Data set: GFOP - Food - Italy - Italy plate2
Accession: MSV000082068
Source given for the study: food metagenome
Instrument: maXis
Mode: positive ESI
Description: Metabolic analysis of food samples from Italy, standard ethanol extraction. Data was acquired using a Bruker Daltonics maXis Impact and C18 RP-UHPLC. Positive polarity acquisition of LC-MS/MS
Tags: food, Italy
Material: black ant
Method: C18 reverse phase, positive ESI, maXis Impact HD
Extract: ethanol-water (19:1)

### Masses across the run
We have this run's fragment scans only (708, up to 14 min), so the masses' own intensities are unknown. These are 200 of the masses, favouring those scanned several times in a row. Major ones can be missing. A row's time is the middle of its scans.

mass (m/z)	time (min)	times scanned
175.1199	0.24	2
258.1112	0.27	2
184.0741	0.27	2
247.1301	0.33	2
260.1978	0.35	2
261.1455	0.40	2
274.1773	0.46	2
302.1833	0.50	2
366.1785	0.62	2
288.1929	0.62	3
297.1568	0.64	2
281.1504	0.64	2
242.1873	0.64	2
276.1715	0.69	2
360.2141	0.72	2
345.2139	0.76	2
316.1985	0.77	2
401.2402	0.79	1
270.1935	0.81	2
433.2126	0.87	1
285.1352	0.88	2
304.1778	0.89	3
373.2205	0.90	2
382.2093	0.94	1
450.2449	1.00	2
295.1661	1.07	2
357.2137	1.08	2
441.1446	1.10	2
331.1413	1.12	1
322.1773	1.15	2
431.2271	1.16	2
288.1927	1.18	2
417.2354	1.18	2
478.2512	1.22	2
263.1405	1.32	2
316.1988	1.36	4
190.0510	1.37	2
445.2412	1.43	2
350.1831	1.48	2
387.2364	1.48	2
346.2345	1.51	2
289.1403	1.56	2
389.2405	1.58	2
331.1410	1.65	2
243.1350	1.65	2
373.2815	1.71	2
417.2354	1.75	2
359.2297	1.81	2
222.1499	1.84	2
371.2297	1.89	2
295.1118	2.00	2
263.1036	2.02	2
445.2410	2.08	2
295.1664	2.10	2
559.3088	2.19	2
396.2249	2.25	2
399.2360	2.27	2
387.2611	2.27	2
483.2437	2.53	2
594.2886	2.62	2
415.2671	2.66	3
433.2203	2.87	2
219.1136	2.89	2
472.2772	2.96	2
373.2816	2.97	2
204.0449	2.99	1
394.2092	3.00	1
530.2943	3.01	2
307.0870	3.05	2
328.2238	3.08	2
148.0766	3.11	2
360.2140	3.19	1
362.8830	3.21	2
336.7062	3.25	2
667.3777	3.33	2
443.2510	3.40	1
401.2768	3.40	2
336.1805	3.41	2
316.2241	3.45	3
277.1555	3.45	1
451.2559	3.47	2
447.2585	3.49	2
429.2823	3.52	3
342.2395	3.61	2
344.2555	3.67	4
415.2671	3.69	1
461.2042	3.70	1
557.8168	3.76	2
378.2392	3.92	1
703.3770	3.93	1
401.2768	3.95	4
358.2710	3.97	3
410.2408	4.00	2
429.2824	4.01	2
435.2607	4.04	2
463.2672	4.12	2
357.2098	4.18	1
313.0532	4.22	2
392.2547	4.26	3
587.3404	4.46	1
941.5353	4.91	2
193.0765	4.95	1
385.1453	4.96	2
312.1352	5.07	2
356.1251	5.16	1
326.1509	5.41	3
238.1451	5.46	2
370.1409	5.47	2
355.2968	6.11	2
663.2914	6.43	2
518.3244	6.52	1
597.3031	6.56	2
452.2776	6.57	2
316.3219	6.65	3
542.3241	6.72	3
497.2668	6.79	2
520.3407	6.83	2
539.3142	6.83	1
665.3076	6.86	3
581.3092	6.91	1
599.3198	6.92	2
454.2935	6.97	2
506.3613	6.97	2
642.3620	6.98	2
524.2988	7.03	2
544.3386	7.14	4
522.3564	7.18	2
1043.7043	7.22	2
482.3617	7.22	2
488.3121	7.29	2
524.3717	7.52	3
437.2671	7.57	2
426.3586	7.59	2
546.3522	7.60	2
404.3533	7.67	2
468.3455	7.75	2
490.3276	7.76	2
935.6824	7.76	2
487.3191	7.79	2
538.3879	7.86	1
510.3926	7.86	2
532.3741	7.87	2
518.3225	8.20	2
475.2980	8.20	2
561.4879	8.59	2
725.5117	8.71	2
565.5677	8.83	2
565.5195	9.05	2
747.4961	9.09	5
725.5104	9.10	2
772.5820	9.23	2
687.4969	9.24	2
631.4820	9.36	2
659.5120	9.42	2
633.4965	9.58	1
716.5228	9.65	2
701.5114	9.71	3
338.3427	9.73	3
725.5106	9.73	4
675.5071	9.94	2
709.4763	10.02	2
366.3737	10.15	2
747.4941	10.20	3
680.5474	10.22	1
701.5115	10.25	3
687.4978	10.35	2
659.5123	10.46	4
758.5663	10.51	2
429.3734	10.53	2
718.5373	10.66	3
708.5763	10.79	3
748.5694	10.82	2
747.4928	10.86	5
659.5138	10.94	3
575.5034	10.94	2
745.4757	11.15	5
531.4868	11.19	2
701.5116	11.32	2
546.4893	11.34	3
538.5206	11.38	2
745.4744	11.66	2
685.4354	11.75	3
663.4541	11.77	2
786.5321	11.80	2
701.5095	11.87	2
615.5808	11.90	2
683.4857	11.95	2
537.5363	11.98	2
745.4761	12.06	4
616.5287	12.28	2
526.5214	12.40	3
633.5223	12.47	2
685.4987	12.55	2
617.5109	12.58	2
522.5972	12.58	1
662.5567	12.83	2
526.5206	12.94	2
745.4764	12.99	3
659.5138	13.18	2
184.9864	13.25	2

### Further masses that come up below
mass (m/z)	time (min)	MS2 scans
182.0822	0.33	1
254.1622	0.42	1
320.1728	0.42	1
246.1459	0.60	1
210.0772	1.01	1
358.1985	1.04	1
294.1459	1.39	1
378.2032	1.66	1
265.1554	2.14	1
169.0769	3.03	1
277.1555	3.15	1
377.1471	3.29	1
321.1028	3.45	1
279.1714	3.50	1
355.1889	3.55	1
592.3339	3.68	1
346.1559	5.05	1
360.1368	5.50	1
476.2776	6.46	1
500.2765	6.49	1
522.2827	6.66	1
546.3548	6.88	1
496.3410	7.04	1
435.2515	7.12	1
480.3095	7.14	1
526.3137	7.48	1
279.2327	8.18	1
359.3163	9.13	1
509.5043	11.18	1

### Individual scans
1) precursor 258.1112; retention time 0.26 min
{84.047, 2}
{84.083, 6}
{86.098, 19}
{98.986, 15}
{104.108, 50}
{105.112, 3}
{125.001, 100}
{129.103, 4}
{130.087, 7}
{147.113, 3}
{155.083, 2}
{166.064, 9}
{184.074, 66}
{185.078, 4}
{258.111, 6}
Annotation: Level 2: Glycero-3-phosphocholine | C8H20NO6P | [M+H]+ | C[N+](C)(C)CCOP(=O)([O-])OCC(O)CO.
Fragment ions:
86.098 C5H12N+ (loss of C3H9O6P)
98.986 H4O4P+ (loss of C8H17NO2)
104.108 C5H14NO+ choline
125.001 C2H6O4P+ (loss of C6H15NO2)
166.064 C5H13NO3P+ (loss of C3H8O3)
184.074 C5H15NO4P+ phosphocholine head group
258.111 precursor

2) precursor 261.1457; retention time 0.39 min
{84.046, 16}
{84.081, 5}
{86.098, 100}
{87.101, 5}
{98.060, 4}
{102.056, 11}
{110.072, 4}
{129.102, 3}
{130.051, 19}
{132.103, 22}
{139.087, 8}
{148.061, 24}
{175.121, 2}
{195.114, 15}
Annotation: [M+H]+ of C11H20N2O5; probably Leu-Glu, CC(C)CC(N)C(=O)NC(CCC(=O)O)C(=O)O or a near isomer.
Fragment ions:
84.081 C5H10N+ (loss of C6H11NO5)
86.098 C5H12N+ (loss of C6H9NO5)
102.056 C4H8NO2+ (loss of C7H13NO3)
130.051 C5H8NO3+ (loss of C6H13NO2)
132.103 C6H14NO2+ (loss of C5H7NO3)
139.087 C7H11N2O+ (loss of C4H10O4)
148.061 C5H10NO4+ (loss of C6H11NO)
195.114 C10H15N2O2+

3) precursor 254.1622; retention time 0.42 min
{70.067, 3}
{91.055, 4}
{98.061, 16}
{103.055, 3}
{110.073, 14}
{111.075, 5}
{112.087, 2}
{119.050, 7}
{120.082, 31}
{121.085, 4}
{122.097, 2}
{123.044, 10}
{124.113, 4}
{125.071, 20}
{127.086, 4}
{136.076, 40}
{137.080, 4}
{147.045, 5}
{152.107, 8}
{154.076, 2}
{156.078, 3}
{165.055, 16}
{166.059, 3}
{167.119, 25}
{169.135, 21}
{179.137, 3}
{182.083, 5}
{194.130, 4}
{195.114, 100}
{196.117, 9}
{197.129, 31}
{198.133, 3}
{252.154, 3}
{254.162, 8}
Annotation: [M+H]+ of C11H19N5O2; a weak lead is Verpacamide A, NC(N)=NCCCC1NC(=O)C2CCCN2C1=O or something close to it.
Fragment ions:
98.061 C5H8NO+ (loss of C6H12N4O)
110.073 C5H8N3+ (loss of C6H12N2O2)
119.050 C8H7O+ (loss of C3H13N5O)
120.082 C8H10N+ (loss of C3H10N4O2)
123.044 C5H5N3O+•
125.071 C6H9N2O+ (loss of C5H11N3O)
136.076 C8H10NO+ (loss of C3H10N4O)
152.107 C9H14NO+ (loss of C2H6N4O)
165.055 C7H7N3O2+•
167.119 C9H15N2O+ (loss of C2H5N3O)
169.135 C9H17N2O+ (loss of C2H3N3O)
195.114 C10H15N2O2+ (loss of CH5N3)
197.129 C10H17N2O2+ (loss of CH3N3)
254.162 precursor

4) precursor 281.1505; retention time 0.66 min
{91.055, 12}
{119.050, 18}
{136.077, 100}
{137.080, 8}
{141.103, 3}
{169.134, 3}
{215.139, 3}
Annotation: Neutral formula C14H20N2O4 ([M+H]+); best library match Tyrosyl-Valine, SMILES CC(C)C(NC(=O)C(N)Cc1ccc(O)cc1)C(=O)O.
Fragment ions:
91.055 C7H7+ benzyl/tropylium
119.050 C8H7O+ (loss of C6H14N2O3)
136.077 C8H10NO+ tyrosine immonium

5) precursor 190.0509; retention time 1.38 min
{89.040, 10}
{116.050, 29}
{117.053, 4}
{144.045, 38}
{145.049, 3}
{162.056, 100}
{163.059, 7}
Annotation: [M+H]+ of Kynurenic acid (C10H7NO3); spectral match. O=C(O)c1cc(=O)c2ccccc2[nH]1 Could also be 1-oxo-1,2-dihydroisoquinoline-3-carboxylic acid (O=C(O)c1cc2ccccc2c(=O)[nH]1).
Fragment ions:
89.040 C7H5+ (loss of C3H3NO3)
116.050 C8H6N+ (loss of C2H2O3)
144.045 C9H6NO+ (loss of CH2O2)
162.056 C9H8NO2+ (loss of CO)

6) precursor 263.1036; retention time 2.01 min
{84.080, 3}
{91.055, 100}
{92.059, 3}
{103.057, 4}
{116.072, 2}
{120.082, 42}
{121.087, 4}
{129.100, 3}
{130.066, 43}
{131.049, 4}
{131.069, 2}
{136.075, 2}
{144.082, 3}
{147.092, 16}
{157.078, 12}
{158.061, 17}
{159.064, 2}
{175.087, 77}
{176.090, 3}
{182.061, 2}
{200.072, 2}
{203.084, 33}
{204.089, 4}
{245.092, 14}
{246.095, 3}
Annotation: [M+H]+ of C13H14N2O4; probably O=C(O)CC1NC(=O)C(Cc2ccccc2)NC1=O or a near isomer.
Fragment ions:
91.055 C7H7+ (loss of C6H8N2O4)
120.082 C8H10N+ (loss of C5H5NO4)
130.066 C9H8N+ (loss of C4H7NO4)
147.092 C9H11N2+ (loss of C4H4O4)
157.078 C10H9N2+ (loss of C3H6O4)
158.061 C10H8NO+ (loss of C3H7NO3)
175.087 C10H11N2O+ (loss of C3H4O3)
203.084 C11H11N2O2+ (loss of C2H4O2)

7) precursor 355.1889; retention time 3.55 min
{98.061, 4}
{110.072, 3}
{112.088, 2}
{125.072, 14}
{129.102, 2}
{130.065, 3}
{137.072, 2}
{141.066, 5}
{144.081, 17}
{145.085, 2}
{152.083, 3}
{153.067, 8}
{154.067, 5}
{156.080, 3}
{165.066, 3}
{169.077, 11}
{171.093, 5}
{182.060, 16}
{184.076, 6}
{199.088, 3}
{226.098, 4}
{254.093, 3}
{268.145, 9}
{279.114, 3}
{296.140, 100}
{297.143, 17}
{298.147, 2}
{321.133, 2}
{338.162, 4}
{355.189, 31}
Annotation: [M+H]+ of C18H22N6O2; a weak lead is NC(N)=NCCCC1NC(=O)C2Cc3c([nH]c4ccccc34)CN2C1=O or something close to it. Class: Indoles and derivatives.
Fragment ions:
98.061 C5H8NO+
125.072 C6H9N2O+
144.081 C10H10N+
153.067 C7H9N2O2+
154.067 C11H8N+
169.077 C11H9N2+ (loss of C7H14N4O2)
171.093 C11H11N2+ (loss of C7H12N4O2)
182.060 C12H8NO+ (loss of C6H15N5O)
355.189 precursor

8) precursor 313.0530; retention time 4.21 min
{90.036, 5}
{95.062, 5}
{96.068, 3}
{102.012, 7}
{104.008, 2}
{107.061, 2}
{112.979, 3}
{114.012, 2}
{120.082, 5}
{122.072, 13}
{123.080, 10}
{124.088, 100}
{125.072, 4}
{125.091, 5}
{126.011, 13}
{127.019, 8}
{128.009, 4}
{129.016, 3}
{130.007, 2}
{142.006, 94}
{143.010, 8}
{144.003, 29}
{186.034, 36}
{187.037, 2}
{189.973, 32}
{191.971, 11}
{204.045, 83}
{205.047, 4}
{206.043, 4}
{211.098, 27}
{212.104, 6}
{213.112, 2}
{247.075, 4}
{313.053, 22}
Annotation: [M+H]+ of C12H13ClN4O2S; best candidate, uncertain: Cc1cc(C)nc(NS(=O)(=O)c2ccc(N)c(Cl)c2)n1. Class: Benzene and substituted derivatives.
Chance of each structure for C12H13ClN4O2S [M+H]+:
Cc1cc(C)nc(NS(=O)(=O)c2ccc(N)c(Cl)c2)n1 (65%)
Cc1cc(C)nc(NS(=O)(=O)c2ccc(N)cc2Cl)n1 (5%)
not listed (30%)
Fragment ions:
95.062 C5H7N2+
120.082 C8H10N+ (loss of C4H4ClN3O2S)
122.072 C6H8N3+ (loss of C6H6ClNO2S)
123.080 C6H9N3+•
124.088 C6H10N3+ (loss of C6H4ClNO2S)
126.011 C6H5ClN+ (loss of C6H9N3O2S)
142.006 C6H5ClNO+ (loss of C6H9N3OS)
189.973 C6H5ClNO2S+ (loss of C6H9N3)
211.098 C12H11N4+
313.053 precursor

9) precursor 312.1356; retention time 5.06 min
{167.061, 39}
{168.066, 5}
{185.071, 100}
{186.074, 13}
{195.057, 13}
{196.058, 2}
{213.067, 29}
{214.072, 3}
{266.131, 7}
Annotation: [M+H]+ of C17H17N3O3; best candidate, uncertain: CC(C)C(NC(=O)c1cc2c(cn1)[nH]c1ccccc12)C(=O)O.
Chance of each structure for C17H17N3O3 [M+H]+:
CC(C)C(NC(=O)c1cc2c(cn1)[nH]c1ccccc12)C(=O)O (57%)
CC(C)C(NC(=O)c1nccc2c1[nH]c1ccccc12)C(=O)O (in silico) (5%)
not listed (38%)
Fragment ions:
167.061 C11H7N2+ (loss of C6H11NO3)
185.071 C11H9N2O+ (loss of C6H9NO2)
195.057 C12H7N2O+ (loss of C5H11NO2)
213.067 C12H9N2O2+ (loss of C5H9NO)
266.131 C16H16N3O+ (loss of CH2O2)

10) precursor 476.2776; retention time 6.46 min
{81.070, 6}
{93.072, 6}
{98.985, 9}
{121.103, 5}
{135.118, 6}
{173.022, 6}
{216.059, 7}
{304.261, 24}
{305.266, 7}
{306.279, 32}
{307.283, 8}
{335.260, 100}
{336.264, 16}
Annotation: lysophosphatidylethanolamine; LPE 18:3; C23H42NO7P; [M+H]+. The chain is known only by its carbons and double bonds.
Fragment ions:
81.070 C6H9+
98.985 H4O4P+
135.118 C10H15+
173.022 C3H10O6P+
335.260 C21H35O3+ (loss of C2H8NO4P)

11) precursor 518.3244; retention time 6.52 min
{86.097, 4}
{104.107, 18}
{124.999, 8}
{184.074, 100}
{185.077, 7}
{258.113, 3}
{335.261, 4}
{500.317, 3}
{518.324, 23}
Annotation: Level 3: LPC 18:3 | C26H48NO7P | [M+H]+. The chain is known only by its carbons and double bonds.
Fragment ions:
104.107 C5H14NO+
184.074 C5H15NO4P+
518.324 precursor

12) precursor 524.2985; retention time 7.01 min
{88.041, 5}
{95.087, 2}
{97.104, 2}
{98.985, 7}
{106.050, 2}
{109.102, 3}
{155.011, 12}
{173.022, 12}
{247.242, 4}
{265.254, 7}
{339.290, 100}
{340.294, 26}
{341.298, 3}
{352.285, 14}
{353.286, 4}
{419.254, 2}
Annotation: Tentative: LPS 18:1 (C24H46NO9P, [M+H]+). Double-bond position and branching are not determined.
Fragment ions:
88.041 C3H6NO2+
98.985 H4O4P+
106.050 C3H8NO3+
109.102 C8H13+
155.011 C3H8O5P+
173.022 C3H10O6P+
265.254 C18H33O+
339.290 C21H39O3+ (loss of C3H8NO6P)

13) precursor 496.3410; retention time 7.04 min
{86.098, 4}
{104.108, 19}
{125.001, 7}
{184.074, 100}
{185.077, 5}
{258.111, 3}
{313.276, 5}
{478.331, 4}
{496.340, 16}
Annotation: Fragments are those of a lysophosphatidylcholine. Mass fits LPC 16:0, C24H50NO7P, as [M+H]+. The spectrum gives chain length, not branching or attachment site.
Fragment ions:
104.108 C5H14NO+
125.001 C2H6O4P+
184.074 C5H15NO4P+
313.276 C19H37O3+ (loss of C5H14NO4P)
478.331 C24H49NO6P+ (loss of H2O)
496.340 precursor

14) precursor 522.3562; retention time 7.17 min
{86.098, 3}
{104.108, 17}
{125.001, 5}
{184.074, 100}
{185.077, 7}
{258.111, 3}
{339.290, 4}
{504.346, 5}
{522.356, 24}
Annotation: Level 3: LPC 18:1 | C26H52NO7P | [M+H]+.
Fragment ions:
104.108 C5H14NO+
125.001 C2H6O4P+
184.074 C5H15NO4P+
504.346 C26H51NO6P+ (loss of H2O)
522.356 precursor

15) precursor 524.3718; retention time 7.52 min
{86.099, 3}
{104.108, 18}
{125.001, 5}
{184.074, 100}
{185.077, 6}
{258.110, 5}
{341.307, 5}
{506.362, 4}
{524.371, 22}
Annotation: [M+H]+ of LPC 18:0, C26H54NO7P (rule-based lipid annotation).
Fragment ions:
104.108 C5H14NO+
125.001 C2H6O4P+
184.074 C5H15NO4P+
341.307 C21H41O3+ (loss of C5H14NO4P)
524.371 precursor

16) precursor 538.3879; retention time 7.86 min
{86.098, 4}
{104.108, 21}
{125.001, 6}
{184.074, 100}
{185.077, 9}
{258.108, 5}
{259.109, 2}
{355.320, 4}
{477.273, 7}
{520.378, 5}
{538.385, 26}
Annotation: [M+H]+ of LPC 19:0, C27H56NO7P (rule-based lipid annotation).
Fragment ions:
86.098 C5H12N+
104.108 C5H14NO+
125.001 C2H6O4P+
184.074 C5H15NO4P+
520.378 C27H55NO6P+ (loss of H2O)
538.385 precursor

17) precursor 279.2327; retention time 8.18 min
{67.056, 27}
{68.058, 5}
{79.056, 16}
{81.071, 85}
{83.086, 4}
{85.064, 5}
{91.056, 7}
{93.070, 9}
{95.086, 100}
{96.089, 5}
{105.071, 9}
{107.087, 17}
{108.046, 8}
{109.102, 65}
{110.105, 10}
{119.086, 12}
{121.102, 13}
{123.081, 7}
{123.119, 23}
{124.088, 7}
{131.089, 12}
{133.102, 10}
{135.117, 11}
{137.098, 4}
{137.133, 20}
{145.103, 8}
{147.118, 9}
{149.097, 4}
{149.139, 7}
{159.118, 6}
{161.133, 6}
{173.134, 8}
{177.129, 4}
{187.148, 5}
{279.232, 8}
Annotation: Probably FA 18:3, C18H30O2, as [M+H]+.
Fragment ions:
79.056 C6H7+
81.071 C6H9+ (loss of C12H22O2)
91.056 C7H7+ (loss of C11H24O2)
93.070 C7H9+ (loss of C11H22O2)
95.086 C7H11+ (loss of C11H20O2)
105.071 C8H9+ (loss of C10H22O2)
107.087 C8H11+ (loss of C10H20O2)
109.102 C8H13+ (loss of C10H18O2)
119.086 C9H11+ (loss of C9H20O2)
121.102 C9H13+ (loss of C9H18O2)
123.081 C8H11O+ (loss of C10H20O)
133.102 C10H13+ (loss of C8H18O2)
135.117 C10H15+ (loss of C8H16O2)
137.098 C9H13O+ (loss of C9H18O)
137.133 C10H17+ (loss of C8H14O2)
145.103 C11H13+
147.118 C11H15+ (loss of C7H16O2)
149.097 C10H13O+ (loss of C8H18O)
161.133 C12H17+ (loss of C6H14O2)
177.129 C12H17O+ (loss of C6H14O)
279.232 precursor

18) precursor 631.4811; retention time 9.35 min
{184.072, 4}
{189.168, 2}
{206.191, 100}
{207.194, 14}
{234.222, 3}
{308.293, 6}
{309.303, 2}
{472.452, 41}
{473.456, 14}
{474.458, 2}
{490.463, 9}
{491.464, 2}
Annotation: Probably PE-Cer 32:2;O2, C34H67N2O6P, as [M+H]+.
Fragment ions:
206.191 C14H24N+
490.463 C32H60NO2+ (loss of C2H8NO4P)

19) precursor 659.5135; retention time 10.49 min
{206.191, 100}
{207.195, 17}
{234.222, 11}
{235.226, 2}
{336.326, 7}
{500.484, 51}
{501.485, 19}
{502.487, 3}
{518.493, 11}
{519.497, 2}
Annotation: [M+H]+ of PE-Cer 34:2;O2, C36H71N2O6P.
Fragment ions:
206.191 C14H24N+
234.222 C16H28N+

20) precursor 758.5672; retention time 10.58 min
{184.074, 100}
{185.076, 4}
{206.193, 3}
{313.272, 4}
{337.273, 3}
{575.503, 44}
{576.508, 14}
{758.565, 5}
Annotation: Level 3: PC 34:2 | C42H80NO8P | [M+H]+.
Fragment ions:
184.074 C5H15NO4P+

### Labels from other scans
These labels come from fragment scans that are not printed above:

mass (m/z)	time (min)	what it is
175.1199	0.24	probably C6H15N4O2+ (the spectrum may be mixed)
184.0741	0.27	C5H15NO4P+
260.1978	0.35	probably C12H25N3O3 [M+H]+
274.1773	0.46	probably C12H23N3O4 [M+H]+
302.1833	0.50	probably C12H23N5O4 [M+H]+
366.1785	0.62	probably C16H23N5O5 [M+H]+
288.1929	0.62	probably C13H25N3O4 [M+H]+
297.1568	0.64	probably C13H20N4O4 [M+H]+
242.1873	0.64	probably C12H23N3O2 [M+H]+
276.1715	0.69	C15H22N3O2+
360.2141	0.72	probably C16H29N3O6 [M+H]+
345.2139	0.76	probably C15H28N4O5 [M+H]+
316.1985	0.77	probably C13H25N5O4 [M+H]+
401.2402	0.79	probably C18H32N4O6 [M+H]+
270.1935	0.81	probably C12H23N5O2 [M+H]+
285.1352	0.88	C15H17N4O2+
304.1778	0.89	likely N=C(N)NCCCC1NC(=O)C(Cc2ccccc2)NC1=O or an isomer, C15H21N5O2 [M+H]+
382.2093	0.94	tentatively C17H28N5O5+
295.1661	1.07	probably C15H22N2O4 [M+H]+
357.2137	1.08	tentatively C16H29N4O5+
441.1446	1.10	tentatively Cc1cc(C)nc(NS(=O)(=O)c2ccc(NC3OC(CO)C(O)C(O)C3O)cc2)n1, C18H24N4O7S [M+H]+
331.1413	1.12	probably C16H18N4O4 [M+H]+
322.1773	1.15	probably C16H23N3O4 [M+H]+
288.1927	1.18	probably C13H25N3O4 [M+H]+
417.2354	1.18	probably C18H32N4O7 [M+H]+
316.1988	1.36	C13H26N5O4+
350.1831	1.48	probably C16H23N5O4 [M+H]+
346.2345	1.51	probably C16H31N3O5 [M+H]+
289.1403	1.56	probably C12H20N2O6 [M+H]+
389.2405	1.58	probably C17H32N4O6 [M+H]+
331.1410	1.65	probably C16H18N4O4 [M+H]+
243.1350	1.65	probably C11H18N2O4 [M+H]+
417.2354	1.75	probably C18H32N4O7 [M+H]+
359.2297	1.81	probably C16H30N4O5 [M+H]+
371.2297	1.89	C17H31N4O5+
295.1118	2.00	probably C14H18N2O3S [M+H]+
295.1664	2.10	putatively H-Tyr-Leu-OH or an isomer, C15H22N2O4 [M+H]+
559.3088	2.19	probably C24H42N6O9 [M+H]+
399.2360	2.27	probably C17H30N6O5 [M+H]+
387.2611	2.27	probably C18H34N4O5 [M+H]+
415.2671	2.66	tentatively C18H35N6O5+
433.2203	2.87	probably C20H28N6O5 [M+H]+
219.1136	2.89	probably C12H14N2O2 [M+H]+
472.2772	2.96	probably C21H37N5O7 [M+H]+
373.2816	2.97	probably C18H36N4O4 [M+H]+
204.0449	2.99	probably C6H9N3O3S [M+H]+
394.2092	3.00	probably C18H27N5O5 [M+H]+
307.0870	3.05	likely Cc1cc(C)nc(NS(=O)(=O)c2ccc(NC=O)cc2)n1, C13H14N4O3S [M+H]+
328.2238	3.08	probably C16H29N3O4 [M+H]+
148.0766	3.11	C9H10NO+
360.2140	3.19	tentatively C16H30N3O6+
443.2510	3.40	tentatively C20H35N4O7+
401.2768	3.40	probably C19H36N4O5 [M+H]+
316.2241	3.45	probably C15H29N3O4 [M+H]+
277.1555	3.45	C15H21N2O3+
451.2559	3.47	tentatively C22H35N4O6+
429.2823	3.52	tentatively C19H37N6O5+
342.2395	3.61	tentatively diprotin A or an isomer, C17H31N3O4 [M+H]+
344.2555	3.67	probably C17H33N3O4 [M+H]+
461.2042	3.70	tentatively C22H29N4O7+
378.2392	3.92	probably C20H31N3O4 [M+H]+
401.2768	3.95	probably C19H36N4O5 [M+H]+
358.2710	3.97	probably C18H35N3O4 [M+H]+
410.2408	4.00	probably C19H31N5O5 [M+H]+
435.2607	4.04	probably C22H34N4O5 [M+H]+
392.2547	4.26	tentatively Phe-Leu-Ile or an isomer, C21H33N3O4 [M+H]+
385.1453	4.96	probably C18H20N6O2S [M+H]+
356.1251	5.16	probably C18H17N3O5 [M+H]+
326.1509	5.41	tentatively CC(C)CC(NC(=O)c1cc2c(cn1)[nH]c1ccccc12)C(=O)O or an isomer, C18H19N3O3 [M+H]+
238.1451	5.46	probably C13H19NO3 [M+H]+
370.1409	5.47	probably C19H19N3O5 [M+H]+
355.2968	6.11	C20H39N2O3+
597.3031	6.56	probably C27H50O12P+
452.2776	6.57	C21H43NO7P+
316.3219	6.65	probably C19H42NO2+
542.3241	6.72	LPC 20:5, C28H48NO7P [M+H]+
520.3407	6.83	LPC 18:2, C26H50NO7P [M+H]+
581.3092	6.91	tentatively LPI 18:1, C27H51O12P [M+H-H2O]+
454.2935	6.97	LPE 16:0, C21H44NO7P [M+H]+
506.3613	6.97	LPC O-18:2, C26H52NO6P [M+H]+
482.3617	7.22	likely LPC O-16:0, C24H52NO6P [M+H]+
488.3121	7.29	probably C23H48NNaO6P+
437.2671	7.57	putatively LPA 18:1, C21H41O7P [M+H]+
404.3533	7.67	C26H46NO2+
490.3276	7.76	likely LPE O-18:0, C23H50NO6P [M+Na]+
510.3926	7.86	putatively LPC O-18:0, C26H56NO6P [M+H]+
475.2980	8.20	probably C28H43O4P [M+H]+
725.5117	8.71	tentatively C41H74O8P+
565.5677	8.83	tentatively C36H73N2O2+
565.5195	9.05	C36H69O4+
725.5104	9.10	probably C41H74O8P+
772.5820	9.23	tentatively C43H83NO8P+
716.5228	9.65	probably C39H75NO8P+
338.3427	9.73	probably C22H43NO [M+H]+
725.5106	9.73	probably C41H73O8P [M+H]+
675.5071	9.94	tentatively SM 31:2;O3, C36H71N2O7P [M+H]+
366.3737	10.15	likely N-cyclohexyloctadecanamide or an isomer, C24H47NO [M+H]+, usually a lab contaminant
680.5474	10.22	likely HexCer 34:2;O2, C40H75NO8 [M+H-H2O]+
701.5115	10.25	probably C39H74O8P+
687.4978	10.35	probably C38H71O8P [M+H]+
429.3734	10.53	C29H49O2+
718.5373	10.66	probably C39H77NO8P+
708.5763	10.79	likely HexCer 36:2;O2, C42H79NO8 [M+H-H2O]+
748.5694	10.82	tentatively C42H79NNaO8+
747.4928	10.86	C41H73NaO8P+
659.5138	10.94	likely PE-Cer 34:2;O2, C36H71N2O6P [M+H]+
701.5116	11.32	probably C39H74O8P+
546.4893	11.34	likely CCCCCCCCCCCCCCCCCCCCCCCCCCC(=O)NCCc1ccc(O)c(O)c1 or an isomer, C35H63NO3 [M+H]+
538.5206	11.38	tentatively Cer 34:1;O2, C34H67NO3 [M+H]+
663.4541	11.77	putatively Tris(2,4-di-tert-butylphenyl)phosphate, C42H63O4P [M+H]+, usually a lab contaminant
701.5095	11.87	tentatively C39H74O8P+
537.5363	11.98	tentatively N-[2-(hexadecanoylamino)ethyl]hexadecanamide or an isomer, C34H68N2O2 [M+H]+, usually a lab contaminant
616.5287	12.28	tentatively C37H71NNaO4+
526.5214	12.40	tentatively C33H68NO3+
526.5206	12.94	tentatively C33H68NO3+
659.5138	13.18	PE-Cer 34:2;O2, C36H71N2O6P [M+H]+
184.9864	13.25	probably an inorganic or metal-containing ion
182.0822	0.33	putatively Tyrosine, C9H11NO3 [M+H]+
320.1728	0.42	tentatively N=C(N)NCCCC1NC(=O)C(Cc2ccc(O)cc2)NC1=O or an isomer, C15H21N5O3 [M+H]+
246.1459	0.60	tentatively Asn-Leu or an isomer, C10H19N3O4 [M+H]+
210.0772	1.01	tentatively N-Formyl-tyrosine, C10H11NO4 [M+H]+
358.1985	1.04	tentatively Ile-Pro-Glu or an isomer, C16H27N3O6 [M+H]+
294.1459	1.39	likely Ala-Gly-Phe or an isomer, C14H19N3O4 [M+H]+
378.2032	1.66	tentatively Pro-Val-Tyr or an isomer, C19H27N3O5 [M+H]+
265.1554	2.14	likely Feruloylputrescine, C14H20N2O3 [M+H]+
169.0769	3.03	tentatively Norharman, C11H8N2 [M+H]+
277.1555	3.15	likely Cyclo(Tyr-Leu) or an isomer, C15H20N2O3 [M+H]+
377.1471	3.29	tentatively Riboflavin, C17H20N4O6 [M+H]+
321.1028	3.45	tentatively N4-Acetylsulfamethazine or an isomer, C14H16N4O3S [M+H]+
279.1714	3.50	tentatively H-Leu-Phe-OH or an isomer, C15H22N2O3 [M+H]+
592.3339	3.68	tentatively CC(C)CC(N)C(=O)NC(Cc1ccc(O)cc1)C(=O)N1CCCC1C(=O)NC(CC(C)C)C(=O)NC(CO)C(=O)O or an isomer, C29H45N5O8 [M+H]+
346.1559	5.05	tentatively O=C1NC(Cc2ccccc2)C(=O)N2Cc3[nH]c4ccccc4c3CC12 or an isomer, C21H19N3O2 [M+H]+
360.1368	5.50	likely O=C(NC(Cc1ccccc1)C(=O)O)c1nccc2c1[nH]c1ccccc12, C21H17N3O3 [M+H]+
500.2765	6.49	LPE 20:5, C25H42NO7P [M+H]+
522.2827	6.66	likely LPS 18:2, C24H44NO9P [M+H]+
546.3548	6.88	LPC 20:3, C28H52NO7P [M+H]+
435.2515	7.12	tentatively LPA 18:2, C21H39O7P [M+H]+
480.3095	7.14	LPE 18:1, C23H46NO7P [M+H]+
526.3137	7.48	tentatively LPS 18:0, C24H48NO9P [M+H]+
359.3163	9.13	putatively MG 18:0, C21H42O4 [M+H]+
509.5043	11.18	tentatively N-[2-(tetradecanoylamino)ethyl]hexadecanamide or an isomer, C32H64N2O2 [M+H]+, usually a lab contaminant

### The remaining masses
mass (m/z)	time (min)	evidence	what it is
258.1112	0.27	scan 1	putatively Glycero-3-phosphocholine, C8H20NO6P [M+H]+
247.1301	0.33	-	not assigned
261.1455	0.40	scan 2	likely Leu-Glu or an isomer, C11H20N2O5 [M+H]+
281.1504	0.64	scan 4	putatively Tyrosyl-Valine, C14H20N2O4 [M+H]+
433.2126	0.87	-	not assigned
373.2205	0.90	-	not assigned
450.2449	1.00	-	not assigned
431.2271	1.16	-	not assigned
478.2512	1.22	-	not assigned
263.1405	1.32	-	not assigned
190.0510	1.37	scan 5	putatively Kynurenic acid or an isomer, C10H7NO3 [M+H]+
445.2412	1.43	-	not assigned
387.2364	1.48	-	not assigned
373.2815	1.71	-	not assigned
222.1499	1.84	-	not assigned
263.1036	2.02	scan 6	likely O=C(O)CC1NC(=O)C(Cc2ccccc2)NC1=O or an isomer, C13H14N2O4 [M+H]+
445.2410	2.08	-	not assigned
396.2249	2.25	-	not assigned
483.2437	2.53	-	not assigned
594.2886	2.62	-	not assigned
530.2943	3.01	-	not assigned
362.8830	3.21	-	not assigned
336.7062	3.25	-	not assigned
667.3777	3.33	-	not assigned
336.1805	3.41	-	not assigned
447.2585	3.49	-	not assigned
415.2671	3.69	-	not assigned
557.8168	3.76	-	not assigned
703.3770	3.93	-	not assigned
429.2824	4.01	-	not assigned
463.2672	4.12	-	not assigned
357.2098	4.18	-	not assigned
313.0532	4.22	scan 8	tentatively Cc1cc(C)nc(NS(=O)(=O)c2ccc(N)c(Cl)c2)n1, C12H13ClN4O2S [M+H]+, often an added standard
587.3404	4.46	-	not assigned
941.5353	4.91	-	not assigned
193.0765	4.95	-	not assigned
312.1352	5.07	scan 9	tentatively CC(C)C(NC(=O)c1cc2c(cn1)[nH]c1ccccc12)C(=O)O, C17H17N3O3 [M+H]+
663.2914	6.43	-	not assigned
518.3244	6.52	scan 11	LPC 18:3, C26H48NO7P [M+H]+
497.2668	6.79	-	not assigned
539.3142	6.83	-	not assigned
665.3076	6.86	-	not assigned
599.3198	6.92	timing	probably [M+H]+ of the molecule that gives 581.3092 (tentatively LPI 18:1)
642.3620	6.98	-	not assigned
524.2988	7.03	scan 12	tentatively LPS 18:1 or an isomer, C24H46NO9P [M+H]+
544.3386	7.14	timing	probably [M+Na]+ of the molecule that gives 522.3564 (LPC 18:1)
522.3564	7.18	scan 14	LPC 18:1, C26H52NO7P [M+H]+
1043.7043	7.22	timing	probably [2M+H]+ of the molecule that gives 522.3564 (LPC 18:1)
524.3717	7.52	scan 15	LPC 18:0, C26H54NO7P [M+H]+
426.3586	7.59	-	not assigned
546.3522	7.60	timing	probably [M+Na]+ of the molecule that gives 524.3717 (LPC 18:0)
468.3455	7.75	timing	probably [M+H]+ of the molecule that gives 490.3276 (likely LPE O-18:0)
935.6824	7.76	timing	probably [2M+H]+ of the molecule that gives 490.3276 (likely LPE O-18:0)
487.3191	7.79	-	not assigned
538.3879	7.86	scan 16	LPC 19:0, C27H56NO7P [M+H]+
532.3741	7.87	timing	probably [M+Na]+ of the molecule that gives 510.3926 (putatively LPC O-18:0)
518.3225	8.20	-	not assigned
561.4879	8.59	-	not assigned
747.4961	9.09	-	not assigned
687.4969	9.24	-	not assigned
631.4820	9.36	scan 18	likely PE-Cer 32:2;O2, C34H67N2O6P [M+H]+
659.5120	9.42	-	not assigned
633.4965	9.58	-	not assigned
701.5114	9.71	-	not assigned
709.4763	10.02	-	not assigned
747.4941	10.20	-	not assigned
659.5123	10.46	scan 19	PE-Cer 34:2;O2, C36H71N2O6P [M+H]+
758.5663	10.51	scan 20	PC 34:2, C42H80NO8P [M+H]+
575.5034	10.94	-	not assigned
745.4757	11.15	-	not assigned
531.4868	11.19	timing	probably [M+Na]+ of the molecule that gives 509.5043 (C32H64N2O2), usually a lab contaminant
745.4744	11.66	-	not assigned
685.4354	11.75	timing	probably [M+Na]+ of the molecule that gives 663.4541 (putatively Tris(2,4-di-tert-butylphenyl)phosphate), usually a lab contaminant
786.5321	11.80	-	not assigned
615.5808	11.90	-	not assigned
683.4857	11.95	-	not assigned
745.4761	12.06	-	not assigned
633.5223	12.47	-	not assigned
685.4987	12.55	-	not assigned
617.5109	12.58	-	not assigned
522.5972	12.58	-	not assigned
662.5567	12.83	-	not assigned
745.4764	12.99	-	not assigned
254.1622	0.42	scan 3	tentatively Verpacamide A or an isomer, C11H19N5O2 [M+H]+
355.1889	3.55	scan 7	tentatively NC(N)=NCCCC1NC(=O)C2Cc3c([nH]c4ccccc34)CN2C1=O or an isomer, C18H22N6O2 [M+H]+
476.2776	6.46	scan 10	LPE 18:3, C23H42NO7P [M+H]+
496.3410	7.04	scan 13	LPC 16:0, C24H50NO7P [M+H]+
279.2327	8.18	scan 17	likely FA 18:3, C18H30O2 [M+H]+

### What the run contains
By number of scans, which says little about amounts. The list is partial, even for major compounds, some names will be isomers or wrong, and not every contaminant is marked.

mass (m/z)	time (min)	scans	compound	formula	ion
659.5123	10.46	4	PE-Cer 34:2;O2	C36H71N2O6P	[M+H]+
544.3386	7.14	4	LPC 18:1	C26H52NO7P	probably [M+Na]+
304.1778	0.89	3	likely N=C(N)NCCCC1NC(=O)C(Cc2ccccc2)NC1=O or an isomer	C15H21N5O2	[M+H]+
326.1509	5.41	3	tentatively CC(C)CC(NC(=O)c1cc2c(cn1)[nH]c1ccccc12)C(=O)O or an isomer	C18H19N3O3	[M+H]+
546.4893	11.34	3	likely CCCCCCCCCCCCCCCCCCCCCCCCCCC(=O)NCCc1ccc(O)c(O)c1 or an isomer	C35H63NO3	[M+H]+
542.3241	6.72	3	LPC 20:5	C28H48NO7P	[M+H]+
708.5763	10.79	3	likely HexCer 36:2;O2	C42H79NO8	[M+H-H2O]+
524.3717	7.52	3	LPC 18:0	C26H54NO7P	[M+H]+
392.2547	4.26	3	tentatively Phe-Leu-Ile or an isomer	C21H33N3O4	[M+H]+
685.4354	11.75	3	putatively Tris(2,4-di-tert-butylphenyl)phosphate, usually a lab contaminant	C42H63O4P	probably [M+Na]+
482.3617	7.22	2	likely LPC O-16:0	C24H52NO6P	[M+H]+
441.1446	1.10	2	tentatively Cc1cc(C)nc(NS(=O)(=O)c2ccc(NC3OC(CO)C(O)C(O)C3O)cc2)n1	C18H24N4O7S	[M+H]+
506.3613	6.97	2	LPC O-18:2	C26H52NO6P	[M+H]+
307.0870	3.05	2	likely Cc1cc(C)nc(NS(=O)(=O)c2ccc(NC=O)cc2)n1	C13H14N4O3S	[M+H]+
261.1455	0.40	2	likely Leu-Glu or an isomer	C11H20N2O5	[M+H]+
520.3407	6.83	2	LPC 18:2	C26H50NO7P	[M+H]+
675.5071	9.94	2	tentatively SM 31:2;O3	C36H71N2O7P	[M+H]+
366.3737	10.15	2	likely N-cyclohexyloctadecanamide or an isomer, usually a lab contaminant	C24H47NO	[M+H]+
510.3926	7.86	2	putatively LPC O-18:0	C26H56NO6P	[M+H]+
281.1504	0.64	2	putatively Tyrosyl-Valine	C14H20N2O4	[M+H]+
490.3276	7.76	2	likely LPE O-18:0	C23H50NO6P	[M+Na]+
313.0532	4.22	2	tentatively Cc1cc(C)nc(NS(=O)(=O)c2ccc(N)c(Cl)c2)n1, often an added standard	C12H13ClN4O2S	[M+H]+
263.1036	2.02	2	likely O=C(O)CC1NC(=O)C(Cc2ccccc2)NC1=O or an isomer	C13H14N2O4	[M+H]+
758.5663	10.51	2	PC 34:2	C42H80NO8P	[M+H]+
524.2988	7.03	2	tentatively LPS 18:1 or an isomer	C24H46NO9P	[M+H]+
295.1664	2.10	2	putatively H-Tyr-Leu-OH or an isomer	C15H22N2O4	[M+H]+
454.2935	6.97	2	LPE 16:0	C21H44NO7P	[M+H]+
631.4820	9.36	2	likely PE-Cer 32:2;O2	C34H67N2O6P	[M+H]+
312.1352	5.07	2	tentatively CC(C)C(NC(=O)c1cc2c(cn1)[nH]c1ccccc12)C(=O)O	C17H17N3O3	[M+H]+
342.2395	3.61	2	tentatively diprotin A or an isomer	C17H31N3O4	[M+H]+
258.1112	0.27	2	putatively Glycero-3-phosphocholine	C8H20NO6P	[M+H]+
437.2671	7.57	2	putatively LPA 18:1	C21H41O7P	[M+H]+
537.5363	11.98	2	tentatively N-[2-(hexadecanoylamino)ethyl]hexadecanamide or an isomer, usually a lab contaminant	C34H68N2O2	[M+H]+
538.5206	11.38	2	tentatively Cer 34:1;O2	C34H67NO3	[M+H]+
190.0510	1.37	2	putatively Kynurenic acid or an isomer	C10H7NO3	[M+H]+
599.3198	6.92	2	tentatively LPI 18:1	C27H51O12P	probably [M+H]+
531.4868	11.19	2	tentatively N-[2-(tetradecanoylamino)ethyl]hexadecanamide or an isomer, usually a lab contaminant	C32H64N2O2	probably [M+Na]+
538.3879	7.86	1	LPC 19:0	C27H56NO7P	[M+H]+
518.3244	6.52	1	LPC 18:3	C26H48NO7P	[M+H]+
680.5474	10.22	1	likely HexCer 34:2;O2	C40H75NO8	[M+H-H2O]+
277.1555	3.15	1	likely Cyclo(Tyr-Leu) or an isomer	C15H20N2O3	[M+H]+
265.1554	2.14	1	likely Feruloylputrescine	C14H20N2O3	[M+H]+
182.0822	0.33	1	putatively Tyrosine	C9H11NO3	[M+H]+
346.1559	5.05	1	tentatively O=C1NC(Cc2ccccc2)C(=O)N2Cc3[nH]c4ccccc4c3CC12 or an isomer	C21H19N3O2	[M+H]+
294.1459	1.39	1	likely Ala-Gly-Phe or an isomer	C14H19N3O4	[M+H]+
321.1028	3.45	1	tentatively N4-Acetylsulfamethazine or an isomer	C14H16N4O3S	[M+H]+
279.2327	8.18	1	likely FA 18:3	C18H30O2	[M+H]+
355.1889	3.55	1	tentatively NC(N)=NCCCC1NC(=O)C2Cc3c([nH]c4ccccc34)CN2C1=O or an isomer	C18H22N6O2	[M+H]+
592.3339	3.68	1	tentatively CC(C)CC(N)C(=O)NC(Cc1ccc(O)cc1)C(=O)N1CCCC1C(=O)NC(CC(C)C)C(=O)NC(CO)C(=O)O or an isomer	C29H45N5O8	[M+H]+
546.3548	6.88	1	LPC 20:3	C28H52NO7P	[M+H]+
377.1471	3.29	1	tentatively Riboflavin	C17H20N4O6	[M+H]+
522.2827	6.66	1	likely LPS 18:2	C24H44NO9P	[M+H]+
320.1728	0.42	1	tentatively N=C(N)NCCCC1NC(=O)C(Cc2ccc(O)cc2)NC1=O or an isomer	C15H21N5O3	[M+H]+
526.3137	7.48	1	tentatively LPS 18:0	C24H48NO9P	[M+H]+
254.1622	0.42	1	tentatively Verpacamide A or an isomer	C11H19N5O2	[M+H]+
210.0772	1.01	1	tentatively N-Formyl-tyrosine	C10H11NO4	[M+H]+
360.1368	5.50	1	likely O=C(NC(Cc1ccccc1)C(=O)O)c1nccc2c1[nH]c1ccccc12	C21H17N3O3	[M+H]+
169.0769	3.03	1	tentatively Norharman	C11H8N2	[M+H]+
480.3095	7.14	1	LPE 18:1	C23H46NO7P	[M+H]+
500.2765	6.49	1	LPE 20:5	C25H42NO7P	[M+H]+
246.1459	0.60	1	tentatively Asn-Leu or an isomer	C10H19N3O4	[M+H]+
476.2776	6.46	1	LPE 18:3	C23H42NO7P	[M+H]+
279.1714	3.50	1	tentatively H-Leu-Phe-OH or an isomer	C15H22N2O3	[M+H]+
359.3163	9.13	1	putatively MG 18:0	C21H42O4	[M+H]+
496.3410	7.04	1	LPC 16:0	C24H50NO7P	[M+H]+
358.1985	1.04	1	tentatively Ile-Pro-Glu or an isomer	C16H27N3O6	[M+H]+
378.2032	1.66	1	tentatively Pro-Val-Tyr or an isomer	C19H27N3O5	[M+H]+
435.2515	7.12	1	tentatively LPA 18:2	C21H39O7P	[M+H]+